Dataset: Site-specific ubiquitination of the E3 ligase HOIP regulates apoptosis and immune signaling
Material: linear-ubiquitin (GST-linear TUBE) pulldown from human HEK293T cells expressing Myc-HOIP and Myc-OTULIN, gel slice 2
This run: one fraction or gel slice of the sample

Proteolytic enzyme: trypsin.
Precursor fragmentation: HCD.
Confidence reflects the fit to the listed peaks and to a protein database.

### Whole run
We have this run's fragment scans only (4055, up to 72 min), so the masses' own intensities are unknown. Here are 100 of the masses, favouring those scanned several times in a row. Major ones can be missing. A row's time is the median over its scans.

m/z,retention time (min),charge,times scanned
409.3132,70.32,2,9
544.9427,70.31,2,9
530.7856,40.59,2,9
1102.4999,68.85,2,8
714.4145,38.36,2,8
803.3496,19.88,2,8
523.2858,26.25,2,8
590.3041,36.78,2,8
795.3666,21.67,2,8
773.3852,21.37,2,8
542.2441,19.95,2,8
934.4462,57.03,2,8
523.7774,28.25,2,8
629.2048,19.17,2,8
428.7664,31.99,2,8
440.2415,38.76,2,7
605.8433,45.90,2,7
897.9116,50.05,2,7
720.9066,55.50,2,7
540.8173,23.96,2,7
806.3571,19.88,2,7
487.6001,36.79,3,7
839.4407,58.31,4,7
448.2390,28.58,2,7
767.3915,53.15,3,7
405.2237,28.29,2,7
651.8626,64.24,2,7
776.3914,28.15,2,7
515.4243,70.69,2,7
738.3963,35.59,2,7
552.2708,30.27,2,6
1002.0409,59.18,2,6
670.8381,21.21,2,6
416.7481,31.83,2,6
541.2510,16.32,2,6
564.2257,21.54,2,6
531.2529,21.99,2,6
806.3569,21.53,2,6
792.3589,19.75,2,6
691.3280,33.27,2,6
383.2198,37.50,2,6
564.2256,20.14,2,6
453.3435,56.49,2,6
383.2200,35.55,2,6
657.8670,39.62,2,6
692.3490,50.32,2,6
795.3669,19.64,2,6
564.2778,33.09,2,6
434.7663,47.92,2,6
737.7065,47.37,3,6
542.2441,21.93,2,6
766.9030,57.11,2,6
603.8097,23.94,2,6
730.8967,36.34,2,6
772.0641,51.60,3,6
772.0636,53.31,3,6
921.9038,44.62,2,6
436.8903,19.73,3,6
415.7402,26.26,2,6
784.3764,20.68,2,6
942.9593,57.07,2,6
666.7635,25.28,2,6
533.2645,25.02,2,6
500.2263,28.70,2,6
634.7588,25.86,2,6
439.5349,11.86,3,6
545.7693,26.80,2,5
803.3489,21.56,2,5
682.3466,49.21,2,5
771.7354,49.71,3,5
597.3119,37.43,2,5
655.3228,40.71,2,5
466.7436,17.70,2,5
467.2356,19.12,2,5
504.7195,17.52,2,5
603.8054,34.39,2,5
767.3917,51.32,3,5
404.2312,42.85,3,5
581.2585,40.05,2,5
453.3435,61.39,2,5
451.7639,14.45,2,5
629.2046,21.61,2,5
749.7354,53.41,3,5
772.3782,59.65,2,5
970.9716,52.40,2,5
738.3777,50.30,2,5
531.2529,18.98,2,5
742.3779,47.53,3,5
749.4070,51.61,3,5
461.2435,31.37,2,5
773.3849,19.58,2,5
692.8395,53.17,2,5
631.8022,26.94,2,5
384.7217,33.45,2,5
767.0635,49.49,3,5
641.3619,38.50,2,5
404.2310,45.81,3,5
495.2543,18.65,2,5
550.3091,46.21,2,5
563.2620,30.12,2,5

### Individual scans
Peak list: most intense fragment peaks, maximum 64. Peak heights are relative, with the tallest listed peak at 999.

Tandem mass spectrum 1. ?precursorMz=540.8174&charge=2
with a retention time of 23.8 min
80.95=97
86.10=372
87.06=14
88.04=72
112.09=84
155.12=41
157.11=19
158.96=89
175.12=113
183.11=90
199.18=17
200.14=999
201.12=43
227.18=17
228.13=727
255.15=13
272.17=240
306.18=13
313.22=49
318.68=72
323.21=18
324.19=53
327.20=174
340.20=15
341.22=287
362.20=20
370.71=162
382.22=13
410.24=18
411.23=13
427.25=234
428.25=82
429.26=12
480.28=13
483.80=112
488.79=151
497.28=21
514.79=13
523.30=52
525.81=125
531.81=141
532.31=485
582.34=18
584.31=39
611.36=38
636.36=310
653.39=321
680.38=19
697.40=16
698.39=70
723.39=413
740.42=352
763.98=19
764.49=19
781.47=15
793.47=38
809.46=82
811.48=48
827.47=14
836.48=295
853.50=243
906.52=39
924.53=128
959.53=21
Matches:
1. NLLSPQRPR, 99%
Ions assigned: immonium L/I = 86.10, a1 = 87.06, immonium R-NH3 = 112.09, y1-H2O = 157.11, y1 = 175.12, internal LS-H2O = 183.11, internal LL-CO = 199.18, a2 = 200.14, internal LS = 201.12, internal LL = 227.18, b2 = 228.13, y2-NH3 = 255.15, y2 = 272.17, a3 = 313.22, y5-NH3^2 = 318.68, b3-H2O = 323.21, b3-NH3 = 324.19, y5^2 = 327.20, b3 = 341.22, y6-NH3^2 = 362.20, y6^2 = 370.71, internal PQR = 382.22, b4-H2O = 410.24, y7^2 = 427.25, b4 = 428.25, y8^2 = 483.80, p-H2O^2 = 531.81, p-NH3^2 = 532.31, y5-NH3 = 636.36, y5 = 653.39, y6-NH3 = 723.39, y6 = 740.42, a7 = 781.47, b7 = 809.46, y7-NH3 = 836.48, y7 = 853.50, b8 = 906.52

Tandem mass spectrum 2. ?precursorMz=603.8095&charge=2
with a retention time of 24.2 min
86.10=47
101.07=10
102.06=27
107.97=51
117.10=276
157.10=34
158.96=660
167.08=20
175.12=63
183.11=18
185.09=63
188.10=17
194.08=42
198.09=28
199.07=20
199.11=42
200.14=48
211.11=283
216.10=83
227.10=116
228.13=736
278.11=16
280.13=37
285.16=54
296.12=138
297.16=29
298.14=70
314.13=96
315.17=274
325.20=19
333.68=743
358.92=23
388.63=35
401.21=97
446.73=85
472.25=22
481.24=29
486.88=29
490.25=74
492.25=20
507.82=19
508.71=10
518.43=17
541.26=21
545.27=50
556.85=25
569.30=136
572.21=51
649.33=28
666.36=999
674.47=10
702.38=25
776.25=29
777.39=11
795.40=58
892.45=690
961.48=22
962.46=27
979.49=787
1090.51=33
Matches:
1. VQSPEPPAPER, 99%
Ions assigned: immonium Q = 101.07, immonium E = 102.06, internal SP-CO = 157.10, internal SP-H2O = 167.08, y1 = 175.12, internal SP = 185.09, internal QS-CO = 188.10, internal QS-H2O = 198.09, internal PE-CO = 199.11, a2 = 200.14, b2-NH3 = 211.11, internal QS = 216.10, internal PE = 227.10, b2 = 228.13, y5^2 = 285.16, internal SPE-H2O = 296.12, b3-H2O = 297.16, b3-NH3 = 298.14, internal SPE = 314.13, b3 = 315.17, y6^2 = 333.68, y3 = 401.21, y8^2 = 446.73, y4 = 472.25, y9-H2O^2 = 481.24, y9^2 = 490.25, internal PEPPA = 492.25, b5 = 541.26, y10-H2O^2 = 545.27, y5 = 569.30, y6-NH3 = 649.33, y6 = 666.36, y7-H2O = 777.39, y7 = 795.40, y8 = 892.45, y9-H2O = 961.48, y9-NH3 = 962.46, y9 = 979.49, y10-NH3 = 1090.51

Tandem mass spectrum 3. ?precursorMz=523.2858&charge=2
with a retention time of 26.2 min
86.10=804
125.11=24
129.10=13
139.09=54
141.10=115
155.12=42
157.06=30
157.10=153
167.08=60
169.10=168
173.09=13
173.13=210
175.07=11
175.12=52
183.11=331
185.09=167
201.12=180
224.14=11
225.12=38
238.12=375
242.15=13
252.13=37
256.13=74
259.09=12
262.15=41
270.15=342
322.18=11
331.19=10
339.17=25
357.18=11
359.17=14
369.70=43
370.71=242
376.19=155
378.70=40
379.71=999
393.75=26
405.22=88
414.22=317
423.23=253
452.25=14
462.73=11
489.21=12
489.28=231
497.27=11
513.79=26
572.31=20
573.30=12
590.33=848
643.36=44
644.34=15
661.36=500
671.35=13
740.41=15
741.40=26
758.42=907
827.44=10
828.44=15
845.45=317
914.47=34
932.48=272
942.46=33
Matches:
1. LSSPATLNSR, 99%
Ions assigned: immonium L/I = 86.10, internal PA-CO = 141.10, internal SS-H2O = 157.06, internal SP-CO = 157.10, internal SP-H2O = 167.08, internal PA = 169.10, internal AT = 173.09, a2 = 173.13, internal SS = 175.07, y1 = 175.12, b2-H2O = 183.11, internal SP = 185.09, b2 = 201.12, internal SPA-H2O = 238.12, internal SPA = 256.13, y2 = 262.15, b3-H2O = 270.15, y6-H2O^2 = 322.18, y6^2 = 331.19, internal SPAT = 357.18, y3-NH3 = 359.17, y7-H2O^2 = 370.71, y3 = 376.19, y7^2 = 379.71, y8-H2O^2 = 414.22, y8^2 = 423.23, y4 = 489.28, internal PATLN = 497.27, y5-NH3 = 573.30, y5 = 590.33, y6-H2O = 643.36, y6-NH3 = 644.34, y6 = 661.36, y7-H2O = 740.41, y7-NH3 = 741.40, y7 = 758.42, y8-H2O = 827.44, y8 = 845.45, y9-H2O = 914.47, y9 = 932.48

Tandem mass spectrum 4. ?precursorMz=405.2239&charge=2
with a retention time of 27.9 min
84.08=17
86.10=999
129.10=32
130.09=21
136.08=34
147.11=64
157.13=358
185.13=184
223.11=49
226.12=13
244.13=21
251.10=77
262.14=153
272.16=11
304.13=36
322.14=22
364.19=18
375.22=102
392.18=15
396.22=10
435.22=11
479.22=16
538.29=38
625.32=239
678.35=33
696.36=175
Matches:
1. LASYLDK, 99%
Ions assigned: immonium K-NH3 = 84.08, immonium L/I = 86.10, y1-H2O = 129.10, y1-NH3 = 130.09, immonium Y = 136.08, y1 = 147.11, a2 = 157.13, b2 = 185.13, internal SY-CO = 223.11, y2-H2O = 244.13, internal SY = 251.10, y2 = 262.14, b3 = 272.16, internal ASY-H2O = 304.13, internal ASY = 322.14, internal SYL = 364.19, y3 = 375.22, internal YLD = 392.18, p-H2O^2 = 396.22, b4 = 435.22, internal SYLD = 479.22, y4 = 538.29, y5 = 625.32, y6-H2O = 678.35, y6 = 696.36

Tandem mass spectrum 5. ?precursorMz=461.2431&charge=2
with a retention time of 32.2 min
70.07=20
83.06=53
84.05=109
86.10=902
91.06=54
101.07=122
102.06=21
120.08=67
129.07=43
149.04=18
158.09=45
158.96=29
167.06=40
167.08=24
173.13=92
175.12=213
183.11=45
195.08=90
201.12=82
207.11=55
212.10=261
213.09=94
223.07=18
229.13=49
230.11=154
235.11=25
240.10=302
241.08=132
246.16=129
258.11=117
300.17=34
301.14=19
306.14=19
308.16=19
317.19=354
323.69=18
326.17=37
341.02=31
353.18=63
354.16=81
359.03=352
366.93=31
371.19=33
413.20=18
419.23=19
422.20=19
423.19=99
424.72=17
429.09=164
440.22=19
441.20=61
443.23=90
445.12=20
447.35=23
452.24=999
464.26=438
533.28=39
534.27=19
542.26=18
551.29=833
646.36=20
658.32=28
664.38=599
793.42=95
Matches:
1. QELSFAAR, 99%
Ions assigned: immonium E-H2O = 84.05, immonium L/I = 86.10, a1 = 101.07, immonium E = 102.06, immonium F = 120.08, y1-NH3 = 158.09, internal LS-CO = 173.13, y1 = 175.12, internal LS-H2O = 183.11, internal LS = 201.12, internal SF-CO = 207.11, y2-NH3 = 229.13, a2 = 230.11, internal SF = 235.11, b2-H2O = 240.10, b2-NH3 = 241.08, y2 = 246.16, b2 = 258.11, y3-NH3 = 300.17, internal SFA = 306.14, y3 = 317.19, y6-H2O^2 = 323.69, b3-H2O = 353.18, b3-NH3 = 354.16, b3 = 371.19, internal LSFA = 419.23, b4-H2O = 440.22, b4-NH3 = 441.20, p-H2O^2 = 452.24, y4 = 464.26, y5-H2O = 533.28, y5 = 551.29, y6-H2O = 646.36, b6-H2O = 658.32, y6 = 664.38, y7 = 793.42

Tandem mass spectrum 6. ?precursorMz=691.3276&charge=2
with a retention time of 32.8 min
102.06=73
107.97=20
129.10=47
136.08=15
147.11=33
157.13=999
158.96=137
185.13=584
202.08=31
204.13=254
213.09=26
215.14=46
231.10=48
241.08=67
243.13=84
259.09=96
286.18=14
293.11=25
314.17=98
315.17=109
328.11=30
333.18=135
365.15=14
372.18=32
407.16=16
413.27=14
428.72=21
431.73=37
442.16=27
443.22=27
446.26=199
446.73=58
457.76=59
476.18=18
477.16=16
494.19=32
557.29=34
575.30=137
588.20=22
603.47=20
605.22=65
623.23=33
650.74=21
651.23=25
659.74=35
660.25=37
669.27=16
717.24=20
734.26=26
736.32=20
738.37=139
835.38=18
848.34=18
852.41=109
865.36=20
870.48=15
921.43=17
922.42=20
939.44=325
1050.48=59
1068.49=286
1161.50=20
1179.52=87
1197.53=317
Matches:
1. ALEESNYELEGK, 99%
Ions assigned: immonium E = 102.06, y1-H2O = 129.10, immonium Y = 136.08, y1 = 147.11, a2 = 157.13, b2 = 185.13, internal SN = 202.08, y2 = 204.13, internal LE-CO = 215.14, internal EE-CO = 231.10, internal EE-H2O = 241.08, internal LE = 243.13, internal EE = 259.09, a3 = 286.18, internal YE = 293.11, b3 = 314.17, y3-H2O = 315.17, y3 = 333.18, internal SNY = 365.15, internal LEE = 372.18, internal NYE = 407.16, b4 = 443.22, y4 = 446.26, internal ESNY = 494.19, y5-H2O = 557.29, y5 = 575.30, y6 = 738.37, y7-NH3 = 835.38, y7 = 852.41, y8-H2O = 921.43, y8-NH3 = 922.42, y8 = 939.44, y9-H2O = 1050.48, y9 = 1068.49, b10-NH3 = 1161.50, y10-H2O = 1179.52, y10 = 1197.53

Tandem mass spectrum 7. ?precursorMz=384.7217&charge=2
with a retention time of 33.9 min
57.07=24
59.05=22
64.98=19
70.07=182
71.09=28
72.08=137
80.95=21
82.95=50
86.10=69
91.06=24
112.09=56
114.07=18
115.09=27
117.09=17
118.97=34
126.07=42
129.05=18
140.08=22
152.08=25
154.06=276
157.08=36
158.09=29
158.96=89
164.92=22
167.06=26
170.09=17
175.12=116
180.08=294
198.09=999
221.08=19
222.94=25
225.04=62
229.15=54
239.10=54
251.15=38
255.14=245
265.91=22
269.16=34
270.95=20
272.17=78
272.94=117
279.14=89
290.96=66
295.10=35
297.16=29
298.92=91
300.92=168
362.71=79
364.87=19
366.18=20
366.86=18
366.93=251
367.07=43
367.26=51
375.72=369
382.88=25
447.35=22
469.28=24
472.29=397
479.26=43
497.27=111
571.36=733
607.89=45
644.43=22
Matches:
1. APQSIPR, 50%
Ions assigned: immonium P = 70.07, immonium L/I = 86.10, immonium R-NH3 = 112.09, y1-NH3 = 158.09, y1 = 175.12, y2-NH3 = 255.14, a3 = 269.16, y2 = 272.17, b3-H2O = 279.14, b3 = 297.16, b4-H2O = 366.18, p-H2O^2 = 375.72, a5 = 469.28, y4 = 472.29, b5-H2O = 479.26, b5 = 497.27

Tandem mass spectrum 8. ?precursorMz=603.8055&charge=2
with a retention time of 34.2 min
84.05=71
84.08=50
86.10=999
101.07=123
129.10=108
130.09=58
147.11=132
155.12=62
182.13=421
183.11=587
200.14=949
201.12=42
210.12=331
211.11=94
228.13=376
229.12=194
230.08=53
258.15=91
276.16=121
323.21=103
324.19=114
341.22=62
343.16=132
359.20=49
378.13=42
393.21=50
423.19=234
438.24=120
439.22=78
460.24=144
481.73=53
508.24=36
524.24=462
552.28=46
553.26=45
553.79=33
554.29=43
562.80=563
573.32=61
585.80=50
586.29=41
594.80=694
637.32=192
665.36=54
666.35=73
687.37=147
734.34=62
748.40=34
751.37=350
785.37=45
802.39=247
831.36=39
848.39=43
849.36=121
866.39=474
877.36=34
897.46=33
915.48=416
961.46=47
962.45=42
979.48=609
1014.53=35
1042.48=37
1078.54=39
Matches:
1. QVLDNLTM(+15.99)EK, 99%
Ions assigned: immonium E-H2O = 84.05, immonium K-NH3 = 84.08, immonium L/I = 86.10, a1 = 101.07, y1-H2O = 129.10, y1-NH3 = 130.09, y1 = 147.11, a2 = 200.14, internal LD-CO = 201.12, b2-H2O = 210.12, b2-NH3 = 211.11, b2 = 228.13, internal LD = 229.12, internal DN = 230.08, y2-H2O = 258.15, y2 = 276.16, b3-H2O = 323.21, b3-NH3 = 324.19, b3 = 341.22, internal LDN = 343.16, y3-CH4SO = 359.20, internal TM(+15.99)E = 378.13, y3 = 423.19, b4-H2O = 438.24, b4-NH3 = 439.22, y4-CH4SO = 460.24, y8-NH3^2 = 481.73, y4 = 524.24, b5-H2O = 552.28, b5-NH3 = 553.26, y5-CH4SO = 573.32, p-H2O^2 = 594.80, y5 = 637.32, b6-H2O = 665.36, b6-NH3 = 666.35, y6-CH4SO = 687.37, y6-NH3 = 734.34, y6 = 751.37, y7-CH4SO = 802.39, y7-H2O = 848.39, y7-NH3 = 849.36, y7 = 866.39, y8-CH4SO = 915.48, y8-H2O = 961.46, y8-NH3 = 962.45, y8 = 979.48, b9-H2O = 1042.48, y9 = 1078.54

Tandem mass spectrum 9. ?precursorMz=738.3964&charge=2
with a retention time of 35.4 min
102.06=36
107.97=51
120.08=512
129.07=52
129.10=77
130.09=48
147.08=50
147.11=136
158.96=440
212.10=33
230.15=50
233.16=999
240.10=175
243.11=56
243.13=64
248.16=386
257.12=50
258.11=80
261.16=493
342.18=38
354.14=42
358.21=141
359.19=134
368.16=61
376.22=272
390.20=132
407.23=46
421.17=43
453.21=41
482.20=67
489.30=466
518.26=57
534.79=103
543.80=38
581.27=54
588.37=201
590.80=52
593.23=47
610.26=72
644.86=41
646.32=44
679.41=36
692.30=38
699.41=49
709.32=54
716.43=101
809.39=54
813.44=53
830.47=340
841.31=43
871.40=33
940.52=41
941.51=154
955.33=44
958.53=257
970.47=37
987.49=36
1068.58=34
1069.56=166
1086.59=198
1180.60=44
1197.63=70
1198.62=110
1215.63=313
Matches:
1. FLEQQNQVLQTK, 99%
Ions assigned: immonium E = 102.06, immonium F = 120.08, y1-H2O = 129.10, y1-NH3 = 130.09, y1 = 147.11, y2-H2O = 230.15, a2 = 233.16, internal EQ-H2O = 240.10, internal QN = 243.11, internal LE = 243.13, y2 = 248.16, internal QQ = 257.12, internal EQ = 258.11, b2 = 261.16, internal NQV = 342.18, y3-H2O = 358.21, y3-NH3 = 359.19, y3 = 376.22, b3 = 390.20, y7-NH3^2 = 407.23, y4 = 489.30, b4 = 518.26, y9-H2O^2 = 534.79, y9^2 = 543.80, y5 = 588.37, b5 = 646.32, y6-NH3 = 699.41, y6 = 716.43, y7-NH3 = 813.44, y7 = 830.47, b7-NH3 = 871.40, y8-H2O = 940.52, y8-NH3 = 941.51, y8 = 958.53, b8-NH3 = 970.47, b8 = 987.49, y9-H2O = 1068.58, y9-NH3 = 1069.56, y9 = 1086.59, y10-H2O = 1197.63, y10-NH3 = 1198.62, y10 = 1215.63

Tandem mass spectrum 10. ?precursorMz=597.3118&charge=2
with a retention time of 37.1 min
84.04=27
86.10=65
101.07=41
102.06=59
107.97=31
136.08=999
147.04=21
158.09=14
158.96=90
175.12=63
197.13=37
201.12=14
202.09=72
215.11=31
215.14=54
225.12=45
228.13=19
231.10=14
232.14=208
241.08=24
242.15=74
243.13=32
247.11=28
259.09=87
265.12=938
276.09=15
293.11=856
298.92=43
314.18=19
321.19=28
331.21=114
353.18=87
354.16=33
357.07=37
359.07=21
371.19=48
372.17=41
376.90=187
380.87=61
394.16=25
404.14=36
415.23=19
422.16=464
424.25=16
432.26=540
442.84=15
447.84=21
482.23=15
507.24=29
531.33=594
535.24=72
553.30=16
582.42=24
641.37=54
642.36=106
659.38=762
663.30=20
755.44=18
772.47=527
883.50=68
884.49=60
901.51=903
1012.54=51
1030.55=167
Matches:
1. YEELQVTVGR, 99%
Ions assigned: immonium E-H2O = 84.04, immonium L/I = 86.10, immonium Q = 101.07, immonium E = 102.06, immonium Y = 136.08, y1-NH3 = 158.09, y1 = 175.12, internal VT = 201.12, y2-NH3 = 215.11, internal EL-CO = 215.14, internal EL-H2O = 225.12, internal QV = 228.13, internal EE-CO = 231.10, y2 = 232.14, internal EE-H2O = 241.08, internal LQ = 242.15, internal EL = 243.13, internal EE = 259.09, a2 = 265.12, b2 = 293.11, y3-NH3 = 314.18, y6-H2O^2 = 321.19, y3 = 331.21, internal ELQ-H2O = 353.18, internal ELQ = 371.19, internal EEL = 372.17, a3 = 394.16, b3-H2O = 404.14, y4-NH3 = 415.23, b3 = 422.16, y4 = 432.26, a4 = 507.24, y5 = 531.33, b4 = 535.24, y6-H2O = 641.37, y6-NH3 = 642.36, y6 = 659.38, b5 = 663.30, y7-NH3 = 755.44, y7 = 772.47, y8-H2O = 883.50, y8-NH3 = 884.49, y8 = 901.51, y9-H2O = 1012.54, y9 = 1030.55

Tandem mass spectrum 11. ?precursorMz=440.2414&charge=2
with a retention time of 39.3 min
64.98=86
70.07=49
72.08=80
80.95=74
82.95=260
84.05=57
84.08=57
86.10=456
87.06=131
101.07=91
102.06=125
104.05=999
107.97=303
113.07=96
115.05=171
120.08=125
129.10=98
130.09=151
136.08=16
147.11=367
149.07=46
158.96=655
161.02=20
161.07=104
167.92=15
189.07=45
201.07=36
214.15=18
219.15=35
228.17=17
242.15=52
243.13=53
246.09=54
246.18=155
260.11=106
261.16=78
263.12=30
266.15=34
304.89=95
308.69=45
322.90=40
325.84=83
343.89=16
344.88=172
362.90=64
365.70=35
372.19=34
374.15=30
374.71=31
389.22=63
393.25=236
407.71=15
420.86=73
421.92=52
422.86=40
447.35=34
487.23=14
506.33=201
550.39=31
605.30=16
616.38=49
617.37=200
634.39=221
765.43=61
Matches:
1. GGMQIFVK, 99%
Ions assigned: immonium V = 72.08, immonium Q-NH3 = 84.05, immonium K-NH3 = 84.08, immonium L/I = 86.10, a2 = 87.06, immonium Q = 101.07, immonium M = 104.05, b2 = 115.05, immonium F = 120.08, y1-H2O = 129.10, y1-NH3 = 130.09, y1 = 147.11, internal GM-CO = 161.07, internal GM = 189.07, internal QI-CO = 214.15, y2-H2O = 228.17, internal QI = 242.15, b3 = 246.09, y2 = 246.18, internal MQ = 260.11, internal IF = 261.16, b4 = 374.15, y6-NH3^2 = 374.71, internal QIF = 389.22, y3 = 393.25, b5 = 487.23, y4 = 506.33, y5-NH3 = 617.37, y5 = 634.39, y6 = 765.43

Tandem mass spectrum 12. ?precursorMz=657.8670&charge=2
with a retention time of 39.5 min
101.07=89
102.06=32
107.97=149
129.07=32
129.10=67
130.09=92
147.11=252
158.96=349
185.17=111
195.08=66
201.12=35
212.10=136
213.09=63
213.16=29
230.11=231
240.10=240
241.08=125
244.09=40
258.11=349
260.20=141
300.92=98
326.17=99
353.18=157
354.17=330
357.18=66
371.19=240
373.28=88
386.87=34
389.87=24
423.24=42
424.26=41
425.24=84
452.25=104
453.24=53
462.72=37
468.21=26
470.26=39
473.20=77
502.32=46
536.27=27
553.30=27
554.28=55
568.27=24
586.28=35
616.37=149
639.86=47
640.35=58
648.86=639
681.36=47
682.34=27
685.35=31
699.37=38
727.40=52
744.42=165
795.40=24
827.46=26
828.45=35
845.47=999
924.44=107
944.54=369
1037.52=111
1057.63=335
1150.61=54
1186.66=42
Matches:
1. QELVTQNELLK, 99%
Ions assigned: a1 = 101.07, immonium E = 102.06, y1-H2O = 129.10, y1-NH3 = 130.09, y1 = 147.11, internal LV-CO = 185.17, internal VT = 201.12, internal LV = 213.16, a2 = 230.11, b2-H2O = 240.10, b2-NH3 = 241.08, internal NE = 244.09, b2 = 258.11, y2 = 260.20, b3-H2O = 353.18, b3-NH3 = 354.17, internal NEL = 357.18, b3 = 371.19, y3 = 373.28, y7^2 = 423.24, b4-H2O = 452.25, b4-NH3 = 453.24, b4 = 470.26, internal TQNE = 473.20, y4 = 502.32, b5-H2O = 553.30, b5-NH3 = 554.28, y5 = 616.37, p-H2O^2 = 648.86, b6-H2O = 681.36, b6-NH3 = 682.34, b6 = 699.37, y6-NH3 = 727.40, y6 = 744.42, b7-H2O = 795.40, y7-H2O = 827.46, y7 = 845.47, b8-H2O = 924.44, y8 = 944.54, b9-H2O = 1037.52, y9 = 1057.63, b10-H2O = 1150.61, y10 = 1186.66

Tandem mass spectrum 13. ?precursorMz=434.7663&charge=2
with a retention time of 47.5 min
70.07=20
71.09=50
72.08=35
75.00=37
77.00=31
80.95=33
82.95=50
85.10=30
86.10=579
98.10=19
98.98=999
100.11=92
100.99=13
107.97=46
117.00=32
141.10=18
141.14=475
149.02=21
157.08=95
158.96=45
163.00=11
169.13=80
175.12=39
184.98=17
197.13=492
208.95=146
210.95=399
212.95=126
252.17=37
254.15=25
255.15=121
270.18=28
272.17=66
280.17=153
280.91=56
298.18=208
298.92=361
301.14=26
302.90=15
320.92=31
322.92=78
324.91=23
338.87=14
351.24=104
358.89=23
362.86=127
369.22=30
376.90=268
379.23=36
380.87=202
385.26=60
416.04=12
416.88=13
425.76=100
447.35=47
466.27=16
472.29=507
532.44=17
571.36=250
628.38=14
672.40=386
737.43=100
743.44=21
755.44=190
Matches:
1. LSPVISPR, 85%
2. LSPVSIPR, 10%
These differ by one swap of neighbours.
Ions assigned for the first candidate: immonium P = 70.07, immonium V = 72.08, immonium L/I = 86.10, y1 = 175.12, y2-NH3 = 255.15, a3 = 270.18, y2 = 272.17, b3-H2O = 280.17, b3 = 298.18, y7-H2O^2 = 369.22, b4-H2O = 379.23, p-H2O^2 = 425.76, y4 = 472.29, y5 = 571.36, y7-H2O = 737.43, y7 = 755.44

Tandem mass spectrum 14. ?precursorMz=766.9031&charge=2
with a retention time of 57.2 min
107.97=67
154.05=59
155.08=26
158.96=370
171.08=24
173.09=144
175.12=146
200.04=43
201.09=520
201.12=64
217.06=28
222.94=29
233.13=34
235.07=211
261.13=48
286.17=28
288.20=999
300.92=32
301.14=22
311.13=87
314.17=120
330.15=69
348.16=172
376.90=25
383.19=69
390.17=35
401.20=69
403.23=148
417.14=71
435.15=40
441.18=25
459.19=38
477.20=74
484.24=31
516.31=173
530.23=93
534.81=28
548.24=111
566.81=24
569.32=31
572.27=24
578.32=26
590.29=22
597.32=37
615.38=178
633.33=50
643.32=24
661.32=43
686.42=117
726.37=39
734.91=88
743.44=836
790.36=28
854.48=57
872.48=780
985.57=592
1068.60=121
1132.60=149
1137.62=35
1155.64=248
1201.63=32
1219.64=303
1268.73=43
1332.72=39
Matches:
1. AEISM(+15.99)LEGAVLDIR, 99%
Ions assigned: a2 = 173.09, y1 = 175.12, b2 = 201.09, internal IS = 201.12, internal SM(+15.99)-H2O = 217.06, internal M(+15.99)L-CO = 233.13, internal SM(+15.99) = 235.07, internal M(+15.99)L = 261.13, a3 = 286.17, y2 = 288.20, b3 = 314.17, internal ISM(+15.99)-H2O = 330.15, internal ISM(+15.99) = 348.16, b4-H2O = 383.19, internal M(+15.99)LE = 390.17, b4 = 401.20, y3 = 403.23, internal EISM(+15.99) = 477.20, b5-CH4SO = 484.24, y4 = 516.31, b5-H2O = 530.23, y10-CH4SO^2 = 534.81, b5 = 548.24, y10^2 = 566.81, b6-CH4SO = 597.32, y5 = 615.38, a6 = 633.33, b6-H2O = 643.32, b6 = 661.32, y6 = 686.42, b7-CH4SO = 726.37, p-CH4SO^2 = 734.91, y7 = 743.44, b7 = 790.36, y8-H2O = 854.48, y8 = 872.48, y9 = 985.57, y10-CH4SO = 1068.60, y10 = 1132.60, y11-CH4SO = 1155.64, y11-H2O = 1201.63, y11 = 1219.64, y12 = 1332.72

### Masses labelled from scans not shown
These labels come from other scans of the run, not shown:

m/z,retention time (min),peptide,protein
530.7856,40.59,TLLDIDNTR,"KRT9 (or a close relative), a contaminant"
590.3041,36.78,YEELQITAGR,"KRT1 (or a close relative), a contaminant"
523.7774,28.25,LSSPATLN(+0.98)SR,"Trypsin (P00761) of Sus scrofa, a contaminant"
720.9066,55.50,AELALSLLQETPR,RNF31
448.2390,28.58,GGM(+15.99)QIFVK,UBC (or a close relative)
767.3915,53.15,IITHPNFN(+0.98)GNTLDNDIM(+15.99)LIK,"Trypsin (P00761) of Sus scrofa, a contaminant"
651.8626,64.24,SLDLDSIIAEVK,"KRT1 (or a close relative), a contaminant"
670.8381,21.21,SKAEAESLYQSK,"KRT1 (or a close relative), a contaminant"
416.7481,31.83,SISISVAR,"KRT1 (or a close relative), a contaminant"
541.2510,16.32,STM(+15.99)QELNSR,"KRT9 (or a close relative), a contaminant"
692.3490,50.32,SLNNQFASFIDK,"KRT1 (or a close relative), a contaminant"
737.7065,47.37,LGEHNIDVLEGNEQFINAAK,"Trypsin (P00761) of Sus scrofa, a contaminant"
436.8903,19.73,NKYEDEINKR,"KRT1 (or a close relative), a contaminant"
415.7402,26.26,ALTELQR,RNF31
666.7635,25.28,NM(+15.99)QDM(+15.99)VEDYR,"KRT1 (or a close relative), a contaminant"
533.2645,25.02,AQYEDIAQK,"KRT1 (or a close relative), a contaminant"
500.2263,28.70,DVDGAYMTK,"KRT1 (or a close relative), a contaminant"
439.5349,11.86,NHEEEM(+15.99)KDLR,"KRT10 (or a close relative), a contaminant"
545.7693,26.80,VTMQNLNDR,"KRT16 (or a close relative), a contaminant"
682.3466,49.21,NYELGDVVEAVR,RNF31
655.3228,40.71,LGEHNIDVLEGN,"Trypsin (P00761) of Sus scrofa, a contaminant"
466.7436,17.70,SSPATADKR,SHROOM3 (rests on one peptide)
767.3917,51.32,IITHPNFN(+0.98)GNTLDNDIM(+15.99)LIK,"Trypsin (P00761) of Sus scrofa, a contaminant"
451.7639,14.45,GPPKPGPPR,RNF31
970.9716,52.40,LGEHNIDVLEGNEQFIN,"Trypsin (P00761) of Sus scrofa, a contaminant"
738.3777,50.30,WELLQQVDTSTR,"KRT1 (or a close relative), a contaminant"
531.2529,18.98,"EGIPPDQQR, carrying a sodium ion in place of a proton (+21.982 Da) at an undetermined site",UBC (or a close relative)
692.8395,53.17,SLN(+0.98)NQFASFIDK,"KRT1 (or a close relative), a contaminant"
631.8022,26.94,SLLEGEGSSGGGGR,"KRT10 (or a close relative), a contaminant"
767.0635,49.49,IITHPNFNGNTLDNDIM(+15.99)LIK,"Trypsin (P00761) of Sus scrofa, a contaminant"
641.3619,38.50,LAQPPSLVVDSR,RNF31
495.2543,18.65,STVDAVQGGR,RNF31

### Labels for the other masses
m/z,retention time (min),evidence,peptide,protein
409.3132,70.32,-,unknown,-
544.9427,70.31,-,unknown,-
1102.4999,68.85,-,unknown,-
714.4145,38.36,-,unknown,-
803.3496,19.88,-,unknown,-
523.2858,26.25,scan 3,LSSPATLNSR,"Trypsin (P00761) of Sus scrofa, a contaminant"
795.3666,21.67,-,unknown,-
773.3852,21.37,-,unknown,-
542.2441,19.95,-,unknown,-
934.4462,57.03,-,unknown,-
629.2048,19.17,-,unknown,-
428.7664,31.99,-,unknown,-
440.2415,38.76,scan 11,GGMQIFVK,UBC (or a close relative)
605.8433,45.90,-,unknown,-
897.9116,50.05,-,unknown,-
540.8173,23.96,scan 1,NLLSPQRPR,RNF31
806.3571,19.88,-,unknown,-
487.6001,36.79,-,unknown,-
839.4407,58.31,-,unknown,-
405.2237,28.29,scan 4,LASYLDK,"KRT16 (or a close relative), a contaminant"
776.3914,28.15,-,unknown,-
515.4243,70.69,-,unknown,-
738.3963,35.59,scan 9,FLEQQNQVLQTK,"KRT1 (or a close relative), a contaminant"
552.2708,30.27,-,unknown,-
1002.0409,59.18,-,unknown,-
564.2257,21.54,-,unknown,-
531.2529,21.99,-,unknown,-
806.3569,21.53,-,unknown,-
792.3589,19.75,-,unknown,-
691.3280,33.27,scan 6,ALEESNYELEGK,"KRT10 (or a close relative), a contaminant"
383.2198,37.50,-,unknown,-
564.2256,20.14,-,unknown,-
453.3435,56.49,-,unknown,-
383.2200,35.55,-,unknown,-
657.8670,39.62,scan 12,QELVTQNELLK,TNIP1
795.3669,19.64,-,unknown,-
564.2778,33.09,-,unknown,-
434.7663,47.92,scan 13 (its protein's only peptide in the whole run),LSPVISPR,PDE4D (or a close relative) (rests on one peptide)
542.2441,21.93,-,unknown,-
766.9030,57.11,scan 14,AEISM(+15.99)LEGAVLDIR,Glutathione S-transferase class-mu 26 kDa isozyme (P08515)
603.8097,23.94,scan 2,VQSPEPPAPER,SCRIB
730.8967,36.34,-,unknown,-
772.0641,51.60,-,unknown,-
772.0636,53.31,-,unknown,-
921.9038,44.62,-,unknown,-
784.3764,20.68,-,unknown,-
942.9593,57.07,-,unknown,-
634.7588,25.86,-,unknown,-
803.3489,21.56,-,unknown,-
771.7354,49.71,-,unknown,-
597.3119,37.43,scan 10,YEELQVTVGR,"KRT2 (or a close relative), a contaminant"
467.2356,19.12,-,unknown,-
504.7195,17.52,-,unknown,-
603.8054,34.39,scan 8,QVLDNLTM(+15.99)EK,"KRT9 (or a close relative), a contaminant"
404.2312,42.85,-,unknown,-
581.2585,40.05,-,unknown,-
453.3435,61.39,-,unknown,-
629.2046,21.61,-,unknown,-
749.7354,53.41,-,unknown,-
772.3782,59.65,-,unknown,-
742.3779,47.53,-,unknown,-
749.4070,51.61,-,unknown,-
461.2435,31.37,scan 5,QELSFAAR,FASN
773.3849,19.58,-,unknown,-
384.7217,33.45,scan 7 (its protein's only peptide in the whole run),APQSIPR (only a guess),"ATG9A, if the peptide is right (rests on one peptide)"
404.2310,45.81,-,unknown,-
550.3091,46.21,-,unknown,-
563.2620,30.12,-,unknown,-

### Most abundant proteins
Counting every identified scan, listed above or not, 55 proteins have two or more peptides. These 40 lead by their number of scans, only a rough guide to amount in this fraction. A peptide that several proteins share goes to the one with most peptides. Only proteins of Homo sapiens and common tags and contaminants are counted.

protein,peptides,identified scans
"Polyubiquitin-C (UBC, P0CG48) (or a close relative)",15,248
"Keratin, type II cytoskeletal 1 (KRT1, P04264), a common contaminant",43,192
"E3 ubiquitin-protein ligase RNF31 (RNF31, Q96EP0)",51,175
"Fatty acid synthase (FASN, P49327)",64,156
"Trypsin (P00761, Sus scrofa), a common contaminant",18,129
"Keratin, type I cytoskeletal 9 (KRT9, P35527), a common contaminant",25,125
"Keratin, type I cytoskeletal 10 (KRT10, P13645), a common contaminant",31,120
"Keratin, type II cytoskeletal 2 epidermal (KRT2, P35908), a common contaminant",31,80
"Protein scribble homolog (SCRIB, Q14160)",37,70
"Glutathione S-transferase class-mu 26 kDa isozyme (P08515, Schistosoma japonicum)",15,55
"Multifunctional protein CAD (CAD, P27708)",31,48
"TNFAIP3-interacting protein 1 (TNIP1, Q15025)",6,46
"Keratin, type I cytoskeletal 16 (KRT16, P08779), a common contaminant",12,34
"U5 small nuclear ribonucleoprotein 200 kDa helicase (SNRNP200, O75643)",19,20
"Stalled ribosome sensor GCN1 (GCN1, Q92616)",17,20
"Keratin, type II cytoskeletal 5 (KRT5, P13647), a common contaminant",15,19
"Cytochrome c (CYCS, P62894, Bos taurus), a common contaminant",7,18
"Keratin, type II cytoskeletal 6A (KRT6A, P02538), a common contaminant",12,16
"Desmoplakin (DSP, P15924)",14,15
"Myosin-9 (MYH9, P35579)",13,14
"Pre-mRNA-processing-splicing factor 8 (PRPF8, Q6P2Q9)",12,12
"CCR4-NOT transcription complex subunit 1 (CNOT1, A5YKK6)",11,11
"Keratin, type I cytoskeletal 14 (KRT14, P02533), a common contaminant",7,11
"Albumin (ALB, P02769, Bos taurus), a common contaminant",8,10
"Hornerin (HRNR, Q86YZ3), a common contaminant",7,10
"Heat shock 70 kDa protein 1A (HSPA1A, P0DMV8)",8,9
"Acetyl-CoA carboxylase 1 (ACACA, Q13085)",8,8
"Ubiquitin thioesterase otulin (OTULIN, Q96BN8)",6,8
"Heat shock protein HSP 90-beta (HSP90AB1, P08238) (or a close relative)",7,7
"Eukaryotic translation initiation factor 4 gamma 1 (EIF4G1, Q04637)",5,5
"(E3-independent) E2 ubiquitin-conjugating enzyme (UBE2O, Q9C0C9)",5,5
"Alpha-S2-casein (CSN1S2, P02663, Bos taurus), a common contaminant",4,5
"Cytoskeleton-associated protein 5 (CKAP5, Q14008)",4,4
"Junction plakoglobin (JUP, P14923)",4,4
"Structural maintenance of chromosomes flexible hinge domain-containing protein 1 (SMCHD1, A6NHR9)",4,4
"Keratin, type I cytoskeletal 17 (KRT17, Q04695), a common contaminant",4,4
"Myosin-10 (MYH10, P35580)",3,4
"Filaggrin-2 (FLG2, Q5D862), a common contaminant",3,4
"Beta-lactoglobulin (LGB, P02754, Bos taurus), a common contaminant",3,4
"Cold shock domain-containing protein E1 (CSDE1, O75534)",3,3